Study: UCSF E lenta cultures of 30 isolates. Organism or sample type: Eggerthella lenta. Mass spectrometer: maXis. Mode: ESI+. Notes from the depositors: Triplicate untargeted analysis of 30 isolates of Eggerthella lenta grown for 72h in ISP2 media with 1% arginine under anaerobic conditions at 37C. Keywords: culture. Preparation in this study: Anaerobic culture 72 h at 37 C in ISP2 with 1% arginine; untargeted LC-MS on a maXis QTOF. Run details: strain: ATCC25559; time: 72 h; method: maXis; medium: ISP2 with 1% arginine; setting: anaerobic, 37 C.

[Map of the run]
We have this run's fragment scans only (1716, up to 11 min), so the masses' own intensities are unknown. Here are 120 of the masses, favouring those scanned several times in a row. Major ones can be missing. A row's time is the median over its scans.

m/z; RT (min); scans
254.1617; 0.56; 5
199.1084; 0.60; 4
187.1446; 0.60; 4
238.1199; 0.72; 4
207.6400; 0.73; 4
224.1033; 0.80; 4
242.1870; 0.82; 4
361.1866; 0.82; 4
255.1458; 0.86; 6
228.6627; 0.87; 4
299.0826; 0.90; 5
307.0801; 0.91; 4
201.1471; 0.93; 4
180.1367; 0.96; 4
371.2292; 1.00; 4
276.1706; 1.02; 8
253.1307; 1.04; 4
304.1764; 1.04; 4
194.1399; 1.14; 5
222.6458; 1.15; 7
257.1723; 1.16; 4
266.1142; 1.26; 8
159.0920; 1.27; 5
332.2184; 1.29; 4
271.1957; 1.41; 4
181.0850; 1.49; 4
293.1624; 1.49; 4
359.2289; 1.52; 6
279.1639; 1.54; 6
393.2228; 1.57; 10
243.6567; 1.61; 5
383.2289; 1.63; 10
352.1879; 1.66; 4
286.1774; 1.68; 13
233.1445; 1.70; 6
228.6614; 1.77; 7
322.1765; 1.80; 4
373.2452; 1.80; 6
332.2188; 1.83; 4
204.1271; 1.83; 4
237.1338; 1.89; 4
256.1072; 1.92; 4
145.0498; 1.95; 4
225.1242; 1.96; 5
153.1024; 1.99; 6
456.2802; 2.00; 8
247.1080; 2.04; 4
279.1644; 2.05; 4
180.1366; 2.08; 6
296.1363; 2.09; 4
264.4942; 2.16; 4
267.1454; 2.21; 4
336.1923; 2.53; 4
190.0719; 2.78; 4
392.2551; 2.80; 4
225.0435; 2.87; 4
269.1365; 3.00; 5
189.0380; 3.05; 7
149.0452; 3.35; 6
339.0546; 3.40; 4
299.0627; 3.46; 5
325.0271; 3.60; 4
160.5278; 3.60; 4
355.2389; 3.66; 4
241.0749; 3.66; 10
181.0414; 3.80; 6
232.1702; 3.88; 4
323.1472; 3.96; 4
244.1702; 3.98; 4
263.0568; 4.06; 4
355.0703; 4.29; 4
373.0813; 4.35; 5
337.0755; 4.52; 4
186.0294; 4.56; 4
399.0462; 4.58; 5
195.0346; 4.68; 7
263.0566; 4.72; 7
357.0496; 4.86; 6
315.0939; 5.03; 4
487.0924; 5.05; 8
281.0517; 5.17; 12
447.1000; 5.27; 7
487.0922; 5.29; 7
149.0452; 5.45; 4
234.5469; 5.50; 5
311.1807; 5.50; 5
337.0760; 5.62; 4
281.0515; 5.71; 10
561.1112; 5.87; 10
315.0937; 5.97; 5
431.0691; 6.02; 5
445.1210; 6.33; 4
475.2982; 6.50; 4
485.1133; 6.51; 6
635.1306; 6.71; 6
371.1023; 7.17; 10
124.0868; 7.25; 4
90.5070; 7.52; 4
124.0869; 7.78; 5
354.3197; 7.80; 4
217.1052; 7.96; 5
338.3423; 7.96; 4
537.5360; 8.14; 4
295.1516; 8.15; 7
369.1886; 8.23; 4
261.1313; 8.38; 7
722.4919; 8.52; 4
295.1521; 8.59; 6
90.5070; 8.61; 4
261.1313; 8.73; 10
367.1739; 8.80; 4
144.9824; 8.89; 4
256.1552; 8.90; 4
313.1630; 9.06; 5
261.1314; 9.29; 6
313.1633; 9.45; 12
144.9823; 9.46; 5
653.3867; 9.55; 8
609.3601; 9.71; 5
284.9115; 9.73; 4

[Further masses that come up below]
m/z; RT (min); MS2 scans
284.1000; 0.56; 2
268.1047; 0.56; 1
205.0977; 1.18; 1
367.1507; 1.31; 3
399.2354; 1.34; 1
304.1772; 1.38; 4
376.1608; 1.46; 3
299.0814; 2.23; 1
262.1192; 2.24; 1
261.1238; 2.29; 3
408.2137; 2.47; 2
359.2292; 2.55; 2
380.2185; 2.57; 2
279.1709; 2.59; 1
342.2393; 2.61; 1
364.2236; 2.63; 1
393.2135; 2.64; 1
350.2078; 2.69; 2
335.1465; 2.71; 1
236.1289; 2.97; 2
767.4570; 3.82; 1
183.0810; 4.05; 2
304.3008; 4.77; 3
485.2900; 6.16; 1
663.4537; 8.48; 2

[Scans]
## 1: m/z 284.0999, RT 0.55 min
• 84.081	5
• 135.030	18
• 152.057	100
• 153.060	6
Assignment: Level 2: Guanosine | C10H13N5O5 | [M+H]+ | c1(N)nc(=O)c2ncn(C3OC(CO)C(O)C3O)c2[nH]1.
Peak formulas, by exact mass: 152.057: C5H6N5O+ protonated guanine

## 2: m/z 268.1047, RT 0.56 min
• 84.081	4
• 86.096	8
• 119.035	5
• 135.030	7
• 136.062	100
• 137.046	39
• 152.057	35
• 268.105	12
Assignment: Likely Adenosine, Nc1ncnc2c1ncn2C1OC(CO)C(O)C1O (C10H13N5O4, [M+H]+). Likely class: Purine nucleosides.
Peak formulas, by exact mass: 268.105: precursor; 152.057: C5H6N5O+ (loss of C5H8O3); 137.046: C5H5N4O+ (loss of C5H9NO3); 136.062: C5H6N5+ protonated adenine; 135.030: C5H3N4O+ (loss of C5H11NO3); 84.081: C5H10N+ (loss of C5H4N4O4)
Possible structures for C10H13N5O4 [M+H]+ (probability): Adenosine, Nc1ncnc2c1ncn2C1OC(CO)C(O)C1O 0.77; other 0.23

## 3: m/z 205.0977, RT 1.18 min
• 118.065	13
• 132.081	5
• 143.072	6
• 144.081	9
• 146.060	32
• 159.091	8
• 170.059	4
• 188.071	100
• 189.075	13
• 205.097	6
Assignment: Neutral formula C11H12N2O2 ([M+H]+); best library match Tryptophan, SMILES NC(Cc1c[nH]c2ccccc12)C(=O)O. Ambiguous: O=C(O)CNCc1c[nH]c2ccccc12 fits too. (Organoheterocyclic compounds > Indoles and derivatives).
Peak formulas, by exact mass: 205.097: precursor; 188.071: C11H10NO2+ (loss of NH3); 170.059: C11H8NO+ (loss of H2O + NH3); 159.091: C10H11N2+ (loss of CH2O2); 146.060: C9H8NO+ (loss of C2H5NO); 144.081: C10H10N+ (loss of CH3NO2); 132.081: C9H10N+ (loss of C2H3NO2); 118.065: C8H8N+ (loss of C3H5NO2)

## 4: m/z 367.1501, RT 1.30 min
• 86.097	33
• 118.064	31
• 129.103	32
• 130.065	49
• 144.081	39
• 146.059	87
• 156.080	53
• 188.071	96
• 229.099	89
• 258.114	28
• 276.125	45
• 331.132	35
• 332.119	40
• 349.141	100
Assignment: Likely 1-beta-D-Glucopyranosyl-L-tryptophan, NC(Cc1cn(C2OC(CO)C(O)C(O)C2O)c2ccccc12)C(=O)O or a close isomer (C17H22N2O7, [M+H]+).
Peak formulas, by exact mass: 349.141: C17H21N2O6+ (loss of H2O); 276.125: C15H18NO4+ (loss of C2H5NO3); 258.114: C15H16NO3+ (loss of C2H7NO4); 188.071: C11H10NO2+ (loss of C6H13NO5); 156.080: C11H10N+; 146.059: C9H8NO+; 144.081: C10H10N+; 130.065: C9H8N+; 129.103: C6H13N2O+; 86.097: C5H12N+
Possible structures for C17H22N2O7 [M+H]+ (probability): 1-beta-D-Glucopyranosyl-L-tryptophan, NC(Cc1cn(C2OC(CO)C(O)C(O)C2O)c2ccccc12)C(=O)O 0.10; Tryptophan 2-C-mannoside, NC(Cc1c(C2OC(CO)C(O)C(O)C2O)[nH]c2ccccc12)C(=O)O 0.10; other 0.80

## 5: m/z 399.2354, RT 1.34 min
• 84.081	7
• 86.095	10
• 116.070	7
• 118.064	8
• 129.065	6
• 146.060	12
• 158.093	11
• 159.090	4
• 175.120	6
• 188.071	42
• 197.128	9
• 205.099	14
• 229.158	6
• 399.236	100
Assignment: [M+H]+ of C17H30N6O5; a weak lead is Pyroglutamylisoleucylarginine, CCC(C)C(NC(=O)C1CCC(=O)N1)C(=O)NC(CCCN=C(N)N)C(=O)O or something close to it.
Peak formulas, by exact mass: 399.236: precursor; 205.099: C11H13N2O2+ (loss of C6H18N4O3); 197.128: C10H17N2O2+; 188.071: C11H10NO2+; 175.120: C6H15N4O2+; 158.093: C6H12N3O2+; 146.060: C9H8NO+; 116.070: C5H10NO2+; 84.081: C5H10N+

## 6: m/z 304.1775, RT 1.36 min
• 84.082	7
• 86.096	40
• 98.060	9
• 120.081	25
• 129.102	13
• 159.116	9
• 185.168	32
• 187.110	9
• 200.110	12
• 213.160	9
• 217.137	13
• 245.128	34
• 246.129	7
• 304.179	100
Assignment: [M+H]+ of C15H21N5O2; a weak lead is N=C(N)NCCCC1NC(=O)C(Cc2ccccc2)NC1=O or something close to it. This scan alone may not settle the call.
Peak formulas, by exact mass: 304.179: precursor; 245.128: C14H17N2O2+ (loss of CH5N3); 187.110: C11H13N3+•; 159.116: C12H15+ (loss of C3H7N5O2); 129.102: C6H13N2O+ (loss of C9H9N3O); 120.081: C8H10N+ (loss of C7H12N4O2); 98.060: C5H8NO+; 86.096: C5H12N+; 84.082: C5H10N+

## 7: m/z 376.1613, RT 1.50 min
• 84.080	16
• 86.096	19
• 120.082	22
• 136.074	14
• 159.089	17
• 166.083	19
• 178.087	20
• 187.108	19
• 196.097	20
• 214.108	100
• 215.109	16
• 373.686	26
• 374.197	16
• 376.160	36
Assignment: [M+H]+ of C16H25NO9; a weak lead is Simmondsin, COC1CC(OC2OC(CO)C(O)C(O)C2O)C(=CC#N)C(O)C1OC or something close to it.
Peak formulas, by exact mass: 376.160: precursor; 214.108: C10H16NO4+ (loss of C6H10O5); 196.097: C10H14NO3+ (loss of C6H12O6); 178.087: C10H12NO2+ (loss of C6H14O7); 120.082: C8H10N+; 86.096: C5H12N+; 84.080: C5H10N+
Possible structures for C16H25NO9 [M+H]+ (probability): Simmondsin, COC1CC(OC2OC(CO)C(O)C(O)C2O)C(=CC#N)C(O)C1OC 0.43; other 0.57

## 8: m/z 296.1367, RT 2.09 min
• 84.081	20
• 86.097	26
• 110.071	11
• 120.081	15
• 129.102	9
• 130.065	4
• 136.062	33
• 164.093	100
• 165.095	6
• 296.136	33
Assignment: Tentatively N6,N6-Dimethyladenosine, CN(C)c1ncnc2c1ncn2C1OC(CO)C(O)C1O (C12H17N5O4, [M+H]+). Likely class: Purine nucleosides.
Peak formulas, by exact mass: 296.136: precursor; 164.093: C7H10N5+ (loss of C5H8O4); 136.062: C5H6N5+ (loss of C7H12O4); 130.065: C9H8N+ (loss of C3H10N4O4); 129.102: C6H13N2O+ (loss of C6H5N3O3); 120.081: C8H10N+ (loss of C4H8N4O4); 110.071: C5H8N3+ (loss of C7H10N2O4); 86.097: C5H12N+; 84.081: C5H10N+
Possible structures for C12H17N5O4 [M+H]+ (probability): N6,N6-Dimethyladenosine, CN(C)c1ncnc2c1ncn2C1OC(CO)C(O)C1O 0.62; other 0.38

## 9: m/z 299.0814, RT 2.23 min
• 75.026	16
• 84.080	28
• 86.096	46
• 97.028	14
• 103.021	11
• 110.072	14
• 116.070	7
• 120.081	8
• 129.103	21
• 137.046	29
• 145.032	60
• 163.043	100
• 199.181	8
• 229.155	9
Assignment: Likely 5'-Methylthioinosine, CSCC1OC(n2cnc3c(=O)[nH]cnc32)C(O)C1O (C11H14N4O4S, [M+H]+).
Peak formulas, by exact mass: 163.043: C6H11O3S+ (piece *C1OC(CSC)C(O)C1O); 145.032: C6H9O2S+ (loss of C5H6N4O2); 137.046: C5H5N4O+ (piece *n1cnc2c(=O)[nH]cnc21); 120.081: C8H10N+ (loss of C3H5N3O4S); 116.070: C5H10NO2+ (loss of C6H5N3O2S); 110.072: C5H8N3+ (loss of C6H7NO4S); 103.021: C4H7OS+ (loss of C7H8N4O3); 97.028: C5H5O2+; 86.096: C5H12N+; 84.080: C5H10N+; 75.026: C3H7S+
Possible structures for C11H14N4O4S [M+H]+ (probability): 5'-Methylthioinosine, CSCC1OC(n2cnc3c(=O)[nH]cnc32)C(O)C1O 0.75; other 0.25

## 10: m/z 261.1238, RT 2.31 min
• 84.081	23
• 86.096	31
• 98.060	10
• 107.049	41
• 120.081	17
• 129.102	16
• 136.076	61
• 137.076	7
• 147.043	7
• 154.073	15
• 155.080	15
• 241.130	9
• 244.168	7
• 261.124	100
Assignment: [M+H]+ of C14H16N2O3; a weak lead is cyclo(tyrosyl-prolyl), O=C1NC(Cc2ccc(O)cc2)C(=O)N2CCCC12 or something close to it. Likely class: Carboxylic acids and derivatives.
Peak formulas, by exact mass: 261.124: precursor; 154.073: C7H10N2O2+•; 136.076: C8H10NO+ (loss of C6H7NO2); 129.102: C6H13N2O+ (loss of C8H4O2); 120.081: C8H10N+ (loss of C6H7NO3); 107.049: C7H7O+ (loss of C7H10N2O2); 98.060: C5H8NO+ (loss of C9H9NO2); 86.096: C5H12N+ (loss of C9H5NO3); 84.081: C5H10N+ (loss of C9H7NO3)

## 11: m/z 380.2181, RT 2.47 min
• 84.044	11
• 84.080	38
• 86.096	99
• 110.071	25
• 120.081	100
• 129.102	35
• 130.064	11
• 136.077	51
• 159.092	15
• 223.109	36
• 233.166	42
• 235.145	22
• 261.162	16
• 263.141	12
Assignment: [M+H]+ of C19H29N3O5; a weak lead is Leu-Phe-Thr, CC(C)CC(N)C(=O)NC(Cc1ccccc1)C(=O)NC(C(=O)O)C(C)O or something close to it.
Peak formulas, by exact mass: 263.141: C14H19N2O3+ (loss of C5H11NO2); 235.145: C13H19N2O2+ (loss of C6H11NO3); 233.166: C14H21N2O+ (loss of C5H9NO4); 223.109: C11H15N2O3+ (loss of C8H15NO2); 159.092: C10H11N2+; 136.077: C8H10NO+; 129.102: C6H13N2O+; 120.081: C8H10N+; 110.071: C5H8N3+; 86.096: C5H12N+; 84.080: C5H10N+; 84.044: C4H6NO+
Possible structures for C19H29N3O5 [M+H]+ (probability): Leu-Phe-Thr, CC(C)CC(N)C(=O)NC(Cc1ccccc1)C(=O)NC(C(=O)O)C(C)O 0.10; other 0.90

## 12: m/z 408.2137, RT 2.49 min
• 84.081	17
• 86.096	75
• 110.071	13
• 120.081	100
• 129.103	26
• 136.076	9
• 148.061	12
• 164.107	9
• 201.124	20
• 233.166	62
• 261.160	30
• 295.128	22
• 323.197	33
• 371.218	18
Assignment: [M+H]+ of C20H29N3O6; a weak lead is Leu-Phe-Glu, CC(C)CC(N)C(=O)NC(Cc1ccccc1)C(=O)NC(CCC(=O)O)C(=O)O or something close to it. Likely class: Polypeptides.
Peak formulas, by exact mass: 323.197: C17H27N2O4+ (loss of C3H3NO2); 295.128: C14H19N2O5+ (loss of C6H11NO); 261.160: C15H21N2O2+ (loss of C5H9NO4); 233.166: C14H21N2O+ (loss of C6H9NO5); 201.124: C9H17N2O3+; 164.107: C10H14NO+; 148.061: C5H10NO4+; 136.076: C8H10NO+; 129.103: C6H13N2O+; 120.081: C8H10N+; 110.071: C5H8N3+; 86.096: C5H12N+; 84.081: C5H10N+

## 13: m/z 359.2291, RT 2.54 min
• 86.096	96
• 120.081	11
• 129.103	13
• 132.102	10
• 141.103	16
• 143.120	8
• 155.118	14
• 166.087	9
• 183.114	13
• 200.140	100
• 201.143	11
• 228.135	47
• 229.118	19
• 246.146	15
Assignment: [M+H]+ of C16H30N4O5; a weak lead is Leu-Asn-Ile, CCC(C)C(NC(=O)C(CC(N)=O)NC(=O)C(N)CC(C)C)C(=O)O or something close to it.
Peak formulas, by exact mass: 246.146: C10H20N3O4+ (loss of C6H11NO); 229.118: C10H17N2O4+ (loss of C6H14N2O); 228.135: C10H18N3O3+ (loss of C6H13NO2); 200.140: C9H18N3O2+ (loss of C7H13NO3); 183.114: C9H15N2O2+ (loss of C7H16N2O3); 166.087: C9H12NO2+ (loss of C7H19N3O3); 155.118: C8H15N2O+; 141.103: C7H13N2O+; 132.102: C6H14NO2+; 129.103: C6H13N2O+; 120.081: C8H10N+; 86.096: C5H12N+

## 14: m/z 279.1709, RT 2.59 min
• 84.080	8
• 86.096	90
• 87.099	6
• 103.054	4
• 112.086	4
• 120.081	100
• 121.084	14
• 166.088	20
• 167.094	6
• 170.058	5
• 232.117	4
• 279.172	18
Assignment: Tentative: H-Leu-Phe-OH (C15H22N2O3, [M+H]+), CC(C)CC(N)C(=O)NC(Cc1ccccc1)C(=O)O, or a close isomer. The spectrum does not separate it from H-Phe-Leu-OH (CC(C)CC(NC(=O)C(N)Cc1ccccc1)C(=O)O). Belongs to Carboxylic acids and derivatives.
Peak formulas, by exact mass: 279.172: precursor; 120.081: C8H10N+ (loss of C7H13NO3); 103.054: C8H7+ (loss of C7H16N2O3); 86.096: C5H12N+ (loss of C10H11NO3); 84.080: C5H10N+ (loss of C10H13NO3)

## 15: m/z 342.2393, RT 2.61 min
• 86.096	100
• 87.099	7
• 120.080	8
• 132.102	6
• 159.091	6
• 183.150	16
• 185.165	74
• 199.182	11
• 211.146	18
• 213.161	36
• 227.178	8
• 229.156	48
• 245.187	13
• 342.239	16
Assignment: [M+H]+ of C17H31N3O4; a weak lead is diprotin A, CCC(C)C(N)C(=O)N1CCCC1C(=O)NC(C(=O)O)C(C)CC or something close to it.
Peak formulas, by exact mass: 342.239: precursor; 245.187: C12H25N2O3+ (loss of C5H7NO); 229.156: C11H21N2O3+ (loss of C6H11NO); 213.161: C11H21N2O2+ (loss of C6H11NO2); 211.146: C11H19N2O2+ (loss of C6H13NO2); 199.182: C11H23N2O+ (loss of C6H9NO3); 185.165: C10H21N2O+ (loss of C7H11NO3); 183.150: C10H19N2O+ (loss of C7H13NO3); 132.102: C6H14NO2+; 120.080: C8H10N+; 86.096: C5H12N+
Possible structures for C17H31N3O4 [M+H]+ (probability): diprotin A, CCC(C)C(N)C(=O)N1CCCC1C(=O)NC(C(=O)O)C(C)CC 0.15; other 0.85

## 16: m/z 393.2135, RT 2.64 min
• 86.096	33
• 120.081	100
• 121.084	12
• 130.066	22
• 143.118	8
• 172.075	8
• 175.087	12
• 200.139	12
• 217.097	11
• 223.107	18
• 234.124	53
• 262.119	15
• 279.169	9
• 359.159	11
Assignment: [M+H]+ of C19H28N4O5; a weak lead is Asn-Phe-Leu, CC(C)CC(NC(=O)C(Cc1ccccc1)NC(=O)C(N)CC(N)=O)C(=O)O or something close to it. Likely class: Polypeptides.
Peak formulas, by exact mass: 262.119: C13H16N3O3+ (loss of C6H13NO2); 234.124: C12H16N3O2+ (loss of C7H13NO3); 223.107: C11H15N2O3+ (loss of C8H14N2O2); 217.097: C12H13N2O2+ (loss of C7H16N2O3); 200.139: C9H18N3O2+ (loss of C10H11NO3); 175.087: C10H11N2O+; 172.075: C11H10NO+; 143.118: C7H15N2O+; 130.066: C9H8N+; 120.081: C8H10N+; 86.096: C5H12N+
Possible structures for C19H28N4O5 [M+H]+ (probability): Asn-Phe-Leu, CC(C)CC(NC(=O)C(Cc1ccccc1)NC(=O)C(N)CC(N)=O)C(=O)O 0.32; Asn-Phe-Ile, CCC(C)C(NC(=O)C(Cc1ccccc1)NC(=O)C(N)CC(N)=O)C(=O)O 0.09; other 0.59

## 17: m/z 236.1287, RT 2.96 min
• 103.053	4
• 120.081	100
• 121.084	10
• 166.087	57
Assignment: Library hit: Phe-C4:0; C13H17NO3; [M+H]+; CCCC(=O)NC(Cc1ccccc1)C(=O)O.
Peak formulas, by exact mass: 166.087: C9H12NO2+ (piece *NC(Cc1ccccc1)C(=O)O); 120.081: C8H10N+ phenylalanine immonium

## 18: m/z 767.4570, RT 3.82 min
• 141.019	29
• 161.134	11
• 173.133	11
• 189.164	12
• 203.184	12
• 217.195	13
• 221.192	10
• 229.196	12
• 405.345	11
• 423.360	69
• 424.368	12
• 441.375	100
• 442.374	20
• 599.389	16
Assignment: Likely Soyasaponin IV, CC1(C)CC(O)C2(C)CCC3(C)C(=CCC4C5(C)CCC(OC6OC(C(=O)O)C(O)C(O)C6OC6OCC(O)C(O)C6O)C(C)(CO)C5CCC43C)C2C1 or a close isomer (C41H66O13, [M+H]+).
Peak formulas, by exact mass: 441.375: C30H49O2+; 423.360: C30H47O+; 229.196: C17H25+; 217.195: C16H25+; 189.164: C14H21+; 173.133: C13H17+; 141.019: C6H5O4+
Possible structures for C41H66O13 [M+H]+ (probability): Soyasaponin IV, CC1(C)CC(O)C2(C)CCC3(C)C(=CCC4C5(C)CCC(OC6OC(C(=O)O)C(O)C(O)C6OC6OCC(O)C(O)C6O)C(C)(CO)C5CCC43C)C2C1 0.30; CC1(C)CC(O)C2(C)CCC3(C)C(=CCC4C5(C)CCC(OC6OC(C(=O)O)C(O)C(O)C6OC6OC(CO)C(O)C6O)C(C)(CO)C5CCC43C)C2C1 0.05; other 0.65

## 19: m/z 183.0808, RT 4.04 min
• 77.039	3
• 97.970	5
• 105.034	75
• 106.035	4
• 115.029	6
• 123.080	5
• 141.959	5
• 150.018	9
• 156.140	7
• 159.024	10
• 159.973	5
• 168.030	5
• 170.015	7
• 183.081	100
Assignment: Tentatively Benzophenone, O=C(c1ccccc1)c1ccccc1 (C13H10O, [M+H]+). Likely class: Benzene and substituted derivatives.
Peak formulas, by exact mass: 183.081: precursor; 105.034: C7H5O+ (loss of C6H6); 77.039: C6H5+ (loss of C7H6O)
Possible structures for C13H10O [M+H]+ (probability): Benzophenone, O=C(c1ccccc1)c1ccccc1 0.62; other 0.38

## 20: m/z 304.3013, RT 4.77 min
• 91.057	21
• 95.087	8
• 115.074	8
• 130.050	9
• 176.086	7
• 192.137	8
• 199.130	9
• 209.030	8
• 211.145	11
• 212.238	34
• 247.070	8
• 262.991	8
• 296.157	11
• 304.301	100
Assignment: [M]+ of C21H38N; a weak lead is Benzododecinium, CCCCCCCCCCCC[N+](C)(C)Cc1ccccc1 or something close to it.

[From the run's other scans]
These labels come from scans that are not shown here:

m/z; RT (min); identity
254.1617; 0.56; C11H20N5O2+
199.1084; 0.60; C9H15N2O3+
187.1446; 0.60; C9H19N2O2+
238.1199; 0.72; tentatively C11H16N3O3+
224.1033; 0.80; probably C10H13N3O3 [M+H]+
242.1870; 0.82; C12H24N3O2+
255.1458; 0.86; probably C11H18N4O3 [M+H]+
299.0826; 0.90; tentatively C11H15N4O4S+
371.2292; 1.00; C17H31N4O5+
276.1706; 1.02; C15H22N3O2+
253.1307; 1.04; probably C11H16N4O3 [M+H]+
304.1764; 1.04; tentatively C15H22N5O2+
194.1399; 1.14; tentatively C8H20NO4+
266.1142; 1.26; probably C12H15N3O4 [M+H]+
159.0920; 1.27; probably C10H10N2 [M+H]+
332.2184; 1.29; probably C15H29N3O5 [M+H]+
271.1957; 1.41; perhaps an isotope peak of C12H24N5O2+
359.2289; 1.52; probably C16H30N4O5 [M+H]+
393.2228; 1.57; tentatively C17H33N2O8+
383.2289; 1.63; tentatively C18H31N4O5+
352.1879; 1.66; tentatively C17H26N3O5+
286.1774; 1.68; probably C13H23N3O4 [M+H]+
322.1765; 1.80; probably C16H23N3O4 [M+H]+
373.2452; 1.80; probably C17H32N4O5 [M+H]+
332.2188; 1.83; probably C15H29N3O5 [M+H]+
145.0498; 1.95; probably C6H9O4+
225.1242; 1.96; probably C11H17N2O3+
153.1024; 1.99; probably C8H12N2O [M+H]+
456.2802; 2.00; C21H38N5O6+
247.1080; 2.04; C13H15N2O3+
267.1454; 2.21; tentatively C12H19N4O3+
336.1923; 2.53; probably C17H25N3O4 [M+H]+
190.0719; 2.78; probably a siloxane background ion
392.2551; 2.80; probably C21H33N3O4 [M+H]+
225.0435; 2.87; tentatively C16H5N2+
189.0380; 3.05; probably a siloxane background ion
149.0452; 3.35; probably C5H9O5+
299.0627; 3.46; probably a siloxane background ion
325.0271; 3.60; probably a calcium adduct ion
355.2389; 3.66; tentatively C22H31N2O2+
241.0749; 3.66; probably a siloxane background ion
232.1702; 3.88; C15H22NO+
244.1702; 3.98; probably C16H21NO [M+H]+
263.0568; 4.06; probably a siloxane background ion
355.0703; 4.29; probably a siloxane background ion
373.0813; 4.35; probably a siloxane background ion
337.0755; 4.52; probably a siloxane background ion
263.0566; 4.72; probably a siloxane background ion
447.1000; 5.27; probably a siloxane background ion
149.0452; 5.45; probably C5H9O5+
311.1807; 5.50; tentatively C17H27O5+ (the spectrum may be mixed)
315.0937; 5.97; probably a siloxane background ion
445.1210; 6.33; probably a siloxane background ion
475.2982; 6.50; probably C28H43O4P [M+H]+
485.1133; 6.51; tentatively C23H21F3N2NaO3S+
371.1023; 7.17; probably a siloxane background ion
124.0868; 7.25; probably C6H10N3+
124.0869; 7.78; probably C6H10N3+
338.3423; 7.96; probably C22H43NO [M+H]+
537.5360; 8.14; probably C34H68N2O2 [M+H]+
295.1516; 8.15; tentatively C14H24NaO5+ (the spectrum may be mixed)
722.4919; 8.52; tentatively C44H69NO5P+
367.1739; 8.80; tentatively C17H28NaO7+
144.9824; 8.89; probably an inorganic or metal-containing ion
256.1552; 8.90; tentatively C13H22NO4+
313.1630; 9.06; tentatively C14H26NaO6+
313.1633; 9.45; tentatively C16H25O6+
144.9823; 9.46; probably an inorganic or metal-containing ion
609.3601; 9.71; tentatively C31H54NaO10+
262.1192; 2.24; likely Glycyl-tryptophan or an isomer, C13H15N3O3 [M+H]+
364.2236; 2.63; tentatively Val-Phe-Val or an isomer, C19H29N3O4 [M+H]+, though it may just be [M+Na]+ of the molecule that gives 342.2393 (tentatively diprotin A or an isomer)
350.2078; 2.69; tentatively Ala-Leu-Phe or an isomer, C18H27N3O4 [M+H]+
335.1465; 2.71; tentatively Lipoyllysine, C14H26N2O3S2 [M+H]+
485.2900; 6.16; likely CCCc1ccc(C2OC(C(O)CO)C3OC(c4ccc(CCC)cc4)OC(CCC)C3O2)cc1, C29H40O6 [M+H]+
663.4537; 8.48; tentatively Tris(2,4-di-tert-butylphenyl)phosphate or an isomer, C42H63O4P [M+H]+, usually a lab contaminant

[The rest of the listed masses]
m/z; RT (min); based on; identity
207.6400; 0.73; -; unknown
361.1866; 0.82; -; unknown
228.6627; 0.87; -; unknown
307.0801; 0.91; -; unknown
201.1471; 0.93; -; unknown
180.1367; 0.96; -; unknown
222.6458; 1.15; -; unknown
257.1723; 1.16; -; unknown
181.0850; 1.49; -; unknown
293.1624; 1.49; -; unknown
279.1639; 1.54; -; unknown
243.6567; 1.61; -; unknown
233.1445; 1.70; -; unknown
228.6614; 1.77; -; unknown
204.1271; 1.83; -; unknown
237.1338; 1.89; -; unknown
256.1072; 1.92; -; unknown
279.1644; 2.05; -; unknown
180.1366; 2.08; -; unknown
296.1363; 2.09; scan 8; tentatively N6,N6-Dimethyladenosine, C12H17N5O4 [M+H]+
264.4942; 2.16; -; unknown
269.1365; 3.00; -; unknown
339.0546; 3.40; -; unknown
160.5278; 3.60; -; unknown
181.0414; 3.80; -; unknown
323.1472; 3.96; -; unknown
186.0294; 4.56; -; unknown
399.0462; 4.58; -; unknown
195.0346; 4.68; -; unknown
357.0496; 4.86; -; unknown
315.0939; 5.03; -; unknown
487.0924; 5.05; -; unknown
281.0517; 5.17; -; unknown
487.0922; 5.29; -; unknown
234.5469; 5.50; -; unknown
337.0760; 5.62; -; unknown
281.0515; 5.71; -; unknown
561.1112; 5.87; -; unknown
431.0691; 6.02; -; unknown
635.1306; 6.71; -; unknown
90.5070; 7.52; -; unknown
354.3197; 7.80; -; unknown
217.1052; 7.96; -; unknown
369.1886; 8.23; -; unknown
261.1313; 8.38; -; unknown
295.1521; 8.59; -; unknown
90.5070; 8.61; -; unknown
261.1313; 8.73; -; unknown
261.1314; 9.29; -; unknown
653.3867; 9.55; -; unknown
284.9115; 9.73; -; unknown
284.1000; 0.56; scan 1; putatively Guanosine, C10H13N5O5 [M+H]+
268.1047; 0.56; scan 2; likely Adenosine, C10H13N5O4 [M+H]+
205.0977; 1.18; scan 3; putatively Tryptophan or an isomer, C11H12N2O2 [M+H]+
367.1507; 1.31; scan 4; likely 1-beta-D-Glucopyranosyl-L-tryptophan or an isomer, C17H22N2O7 [M+H]+
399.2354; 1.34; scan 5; tentatively Pyroglutamylisoleucylarginine or an isomer, C17H30N6O5 [M+H]+
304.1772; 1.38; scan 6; tentatively N=C(N)NCCCC1NC(=O)C(Cc2ccccc2)NC1=O or an isomer, C15H21N5O2 [M+H]+
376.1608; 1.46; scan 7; tentatively Simmondsin or an isomer, C16H25NO9 [M+H]+
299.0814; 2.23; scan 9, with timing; likely 5'-Methylthioinosine, C11H14N4O4S [M+H]+, though it may just be [M+K]+ of the molecule that gives 261.1238 (tentatively cyclo(tyrosyl-prolyl) or an isomer)
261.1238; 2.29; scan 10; tentatively cyclo(tyrosyl-prolyl) or an isomer, C14H16N2O3 [M+H]+
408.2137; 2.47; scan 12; tentatively Leu-Phe-Glu or an isomer, C20H29N3O6 [M+H]+
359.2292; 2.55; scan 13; tentatively Leu-Asn-Ile or an isomer, C16H30N4O5 [M+H]+
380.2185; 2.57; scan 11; tentatively Leu-Phe-Thr or an isomer, C19H29N3O5 [M+H]+
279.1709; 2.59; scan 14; tentatively H-Leu-Phe-OH or an isomer, C15H22N2O3 [M+H]+
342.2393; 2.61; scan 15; tentatively diprotin A or an isomer, C17H31N3O4 [M+H]+
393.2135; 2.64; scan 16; tentatively Asn-Phe-Leu or an isomer, C19H28N4O5 [M+H]+
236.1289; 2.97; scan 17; putatively Phe-C4:0, C13H17NO3 [M+H]+
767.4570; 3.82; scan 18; likely Soyasaponin IV or an isomer, C41H66O13 [M+H]+
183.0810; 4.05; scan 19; tentatively Benzophenone, C13H10O [M+H]+, usually a lab contaminant
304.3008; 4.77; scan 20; tentatively Benzododecinium or an isomer, C21H38N [M]+, usually a lab contaminant

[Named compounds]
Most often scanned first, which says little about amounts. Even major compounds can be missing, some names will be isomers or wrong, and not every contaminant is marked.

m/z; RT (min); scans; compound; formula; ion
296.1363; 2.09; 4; tentatively N6,N6-Dimethyladenosine; C12H17N5O4; [M+H]+
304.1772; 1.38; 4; tentatively N=C(N)NCCCC1NC(=O)C(Cc2ccccc2)NC1=O or an isomer; C15H21N5O2; [M+H]+
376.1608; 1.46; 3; tentatively Simmondsin or an isomer; C16H25NO9; [M+H]+
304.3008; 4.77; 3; tentatively Benzododecinium or an isomer, usually a lab contaminant; C21H38N; [M]+
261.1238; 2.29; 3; tentatively cyclo(tyrosyl-prolyl) or an isomer; C14H16N2O3; [M+H]+
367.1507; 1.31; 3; likely 1-beta-D-Glucopyranosyl-L-tryptophan or an isomer; C17H22N2O7; [M+H]+
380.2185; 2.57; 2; tentatively Leu-Phe-Thr or an isomer; C19H29N3O5; [M+H]+
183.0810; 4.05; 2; tentatively Benzophenone, usually a lab contaminant; C13H10O; [M+H]+
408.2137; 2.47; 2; tentatively Leu-Phe-Glu or an isomer; C20H29N3O6; [M+H]+
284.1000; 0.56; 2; putatively Guanosine; C10H13N5O5; [M+H]+
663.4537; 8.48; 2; tentatively Tris(2,4-di-tert-butylphenyl)phosphate or an isomer, usually a lab contaminant; C42H63O4P; [M+H]+
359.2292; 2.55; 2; tentatively Leu-Asn-Ile or an isomer; C16H30N4O5; [M+H]+
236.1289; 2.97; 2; putatively Phe-C4:0; C13H17NO3; [M+H]+
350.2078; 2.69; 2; tentatively Ala-Leu-Phe or an isomer; C18H27N3O4; [M+H]+
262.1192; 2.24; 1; likely Glycyl-tryptophan or an isomer; C13H15N3O3; [M+H]+
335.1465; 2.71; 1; tentatively Lipoyllysine; C14H26N2O3S2; [M+H]+
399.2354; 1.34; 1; tentatively Pyroglutamylisoleucylarginine or an isomer; C17H30N6O5; [M+H]+
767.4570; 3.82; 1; likely Soyasaponin IV or an isomer; C41H66O13; [M+H]+
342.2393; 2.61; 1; tentatively diprotin A or an isomer; C17H31N3O4; [M+H]+
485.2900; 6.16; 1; likely CCCc1ccc(C2OC(C(O)CO)C3OC(c4ccc(CCC)cc4)OC(CCC)C3O2)cc1; C29H40O6; [M+H]+
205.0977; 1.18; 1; putatively Tryptophan or an isomer; C11H12N2O2; [M+H]+
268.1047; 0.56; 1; likely Adenosine; C10H13N5O4; [M+H]+
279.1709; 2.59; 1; tentatively H-Leu-Phe-OH or an isomer; C15H22N2O3; [M+H]+
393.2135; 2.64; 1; tentatively Asn-Phe-Leu or an isomer; C19H28N4O5; [M+H]+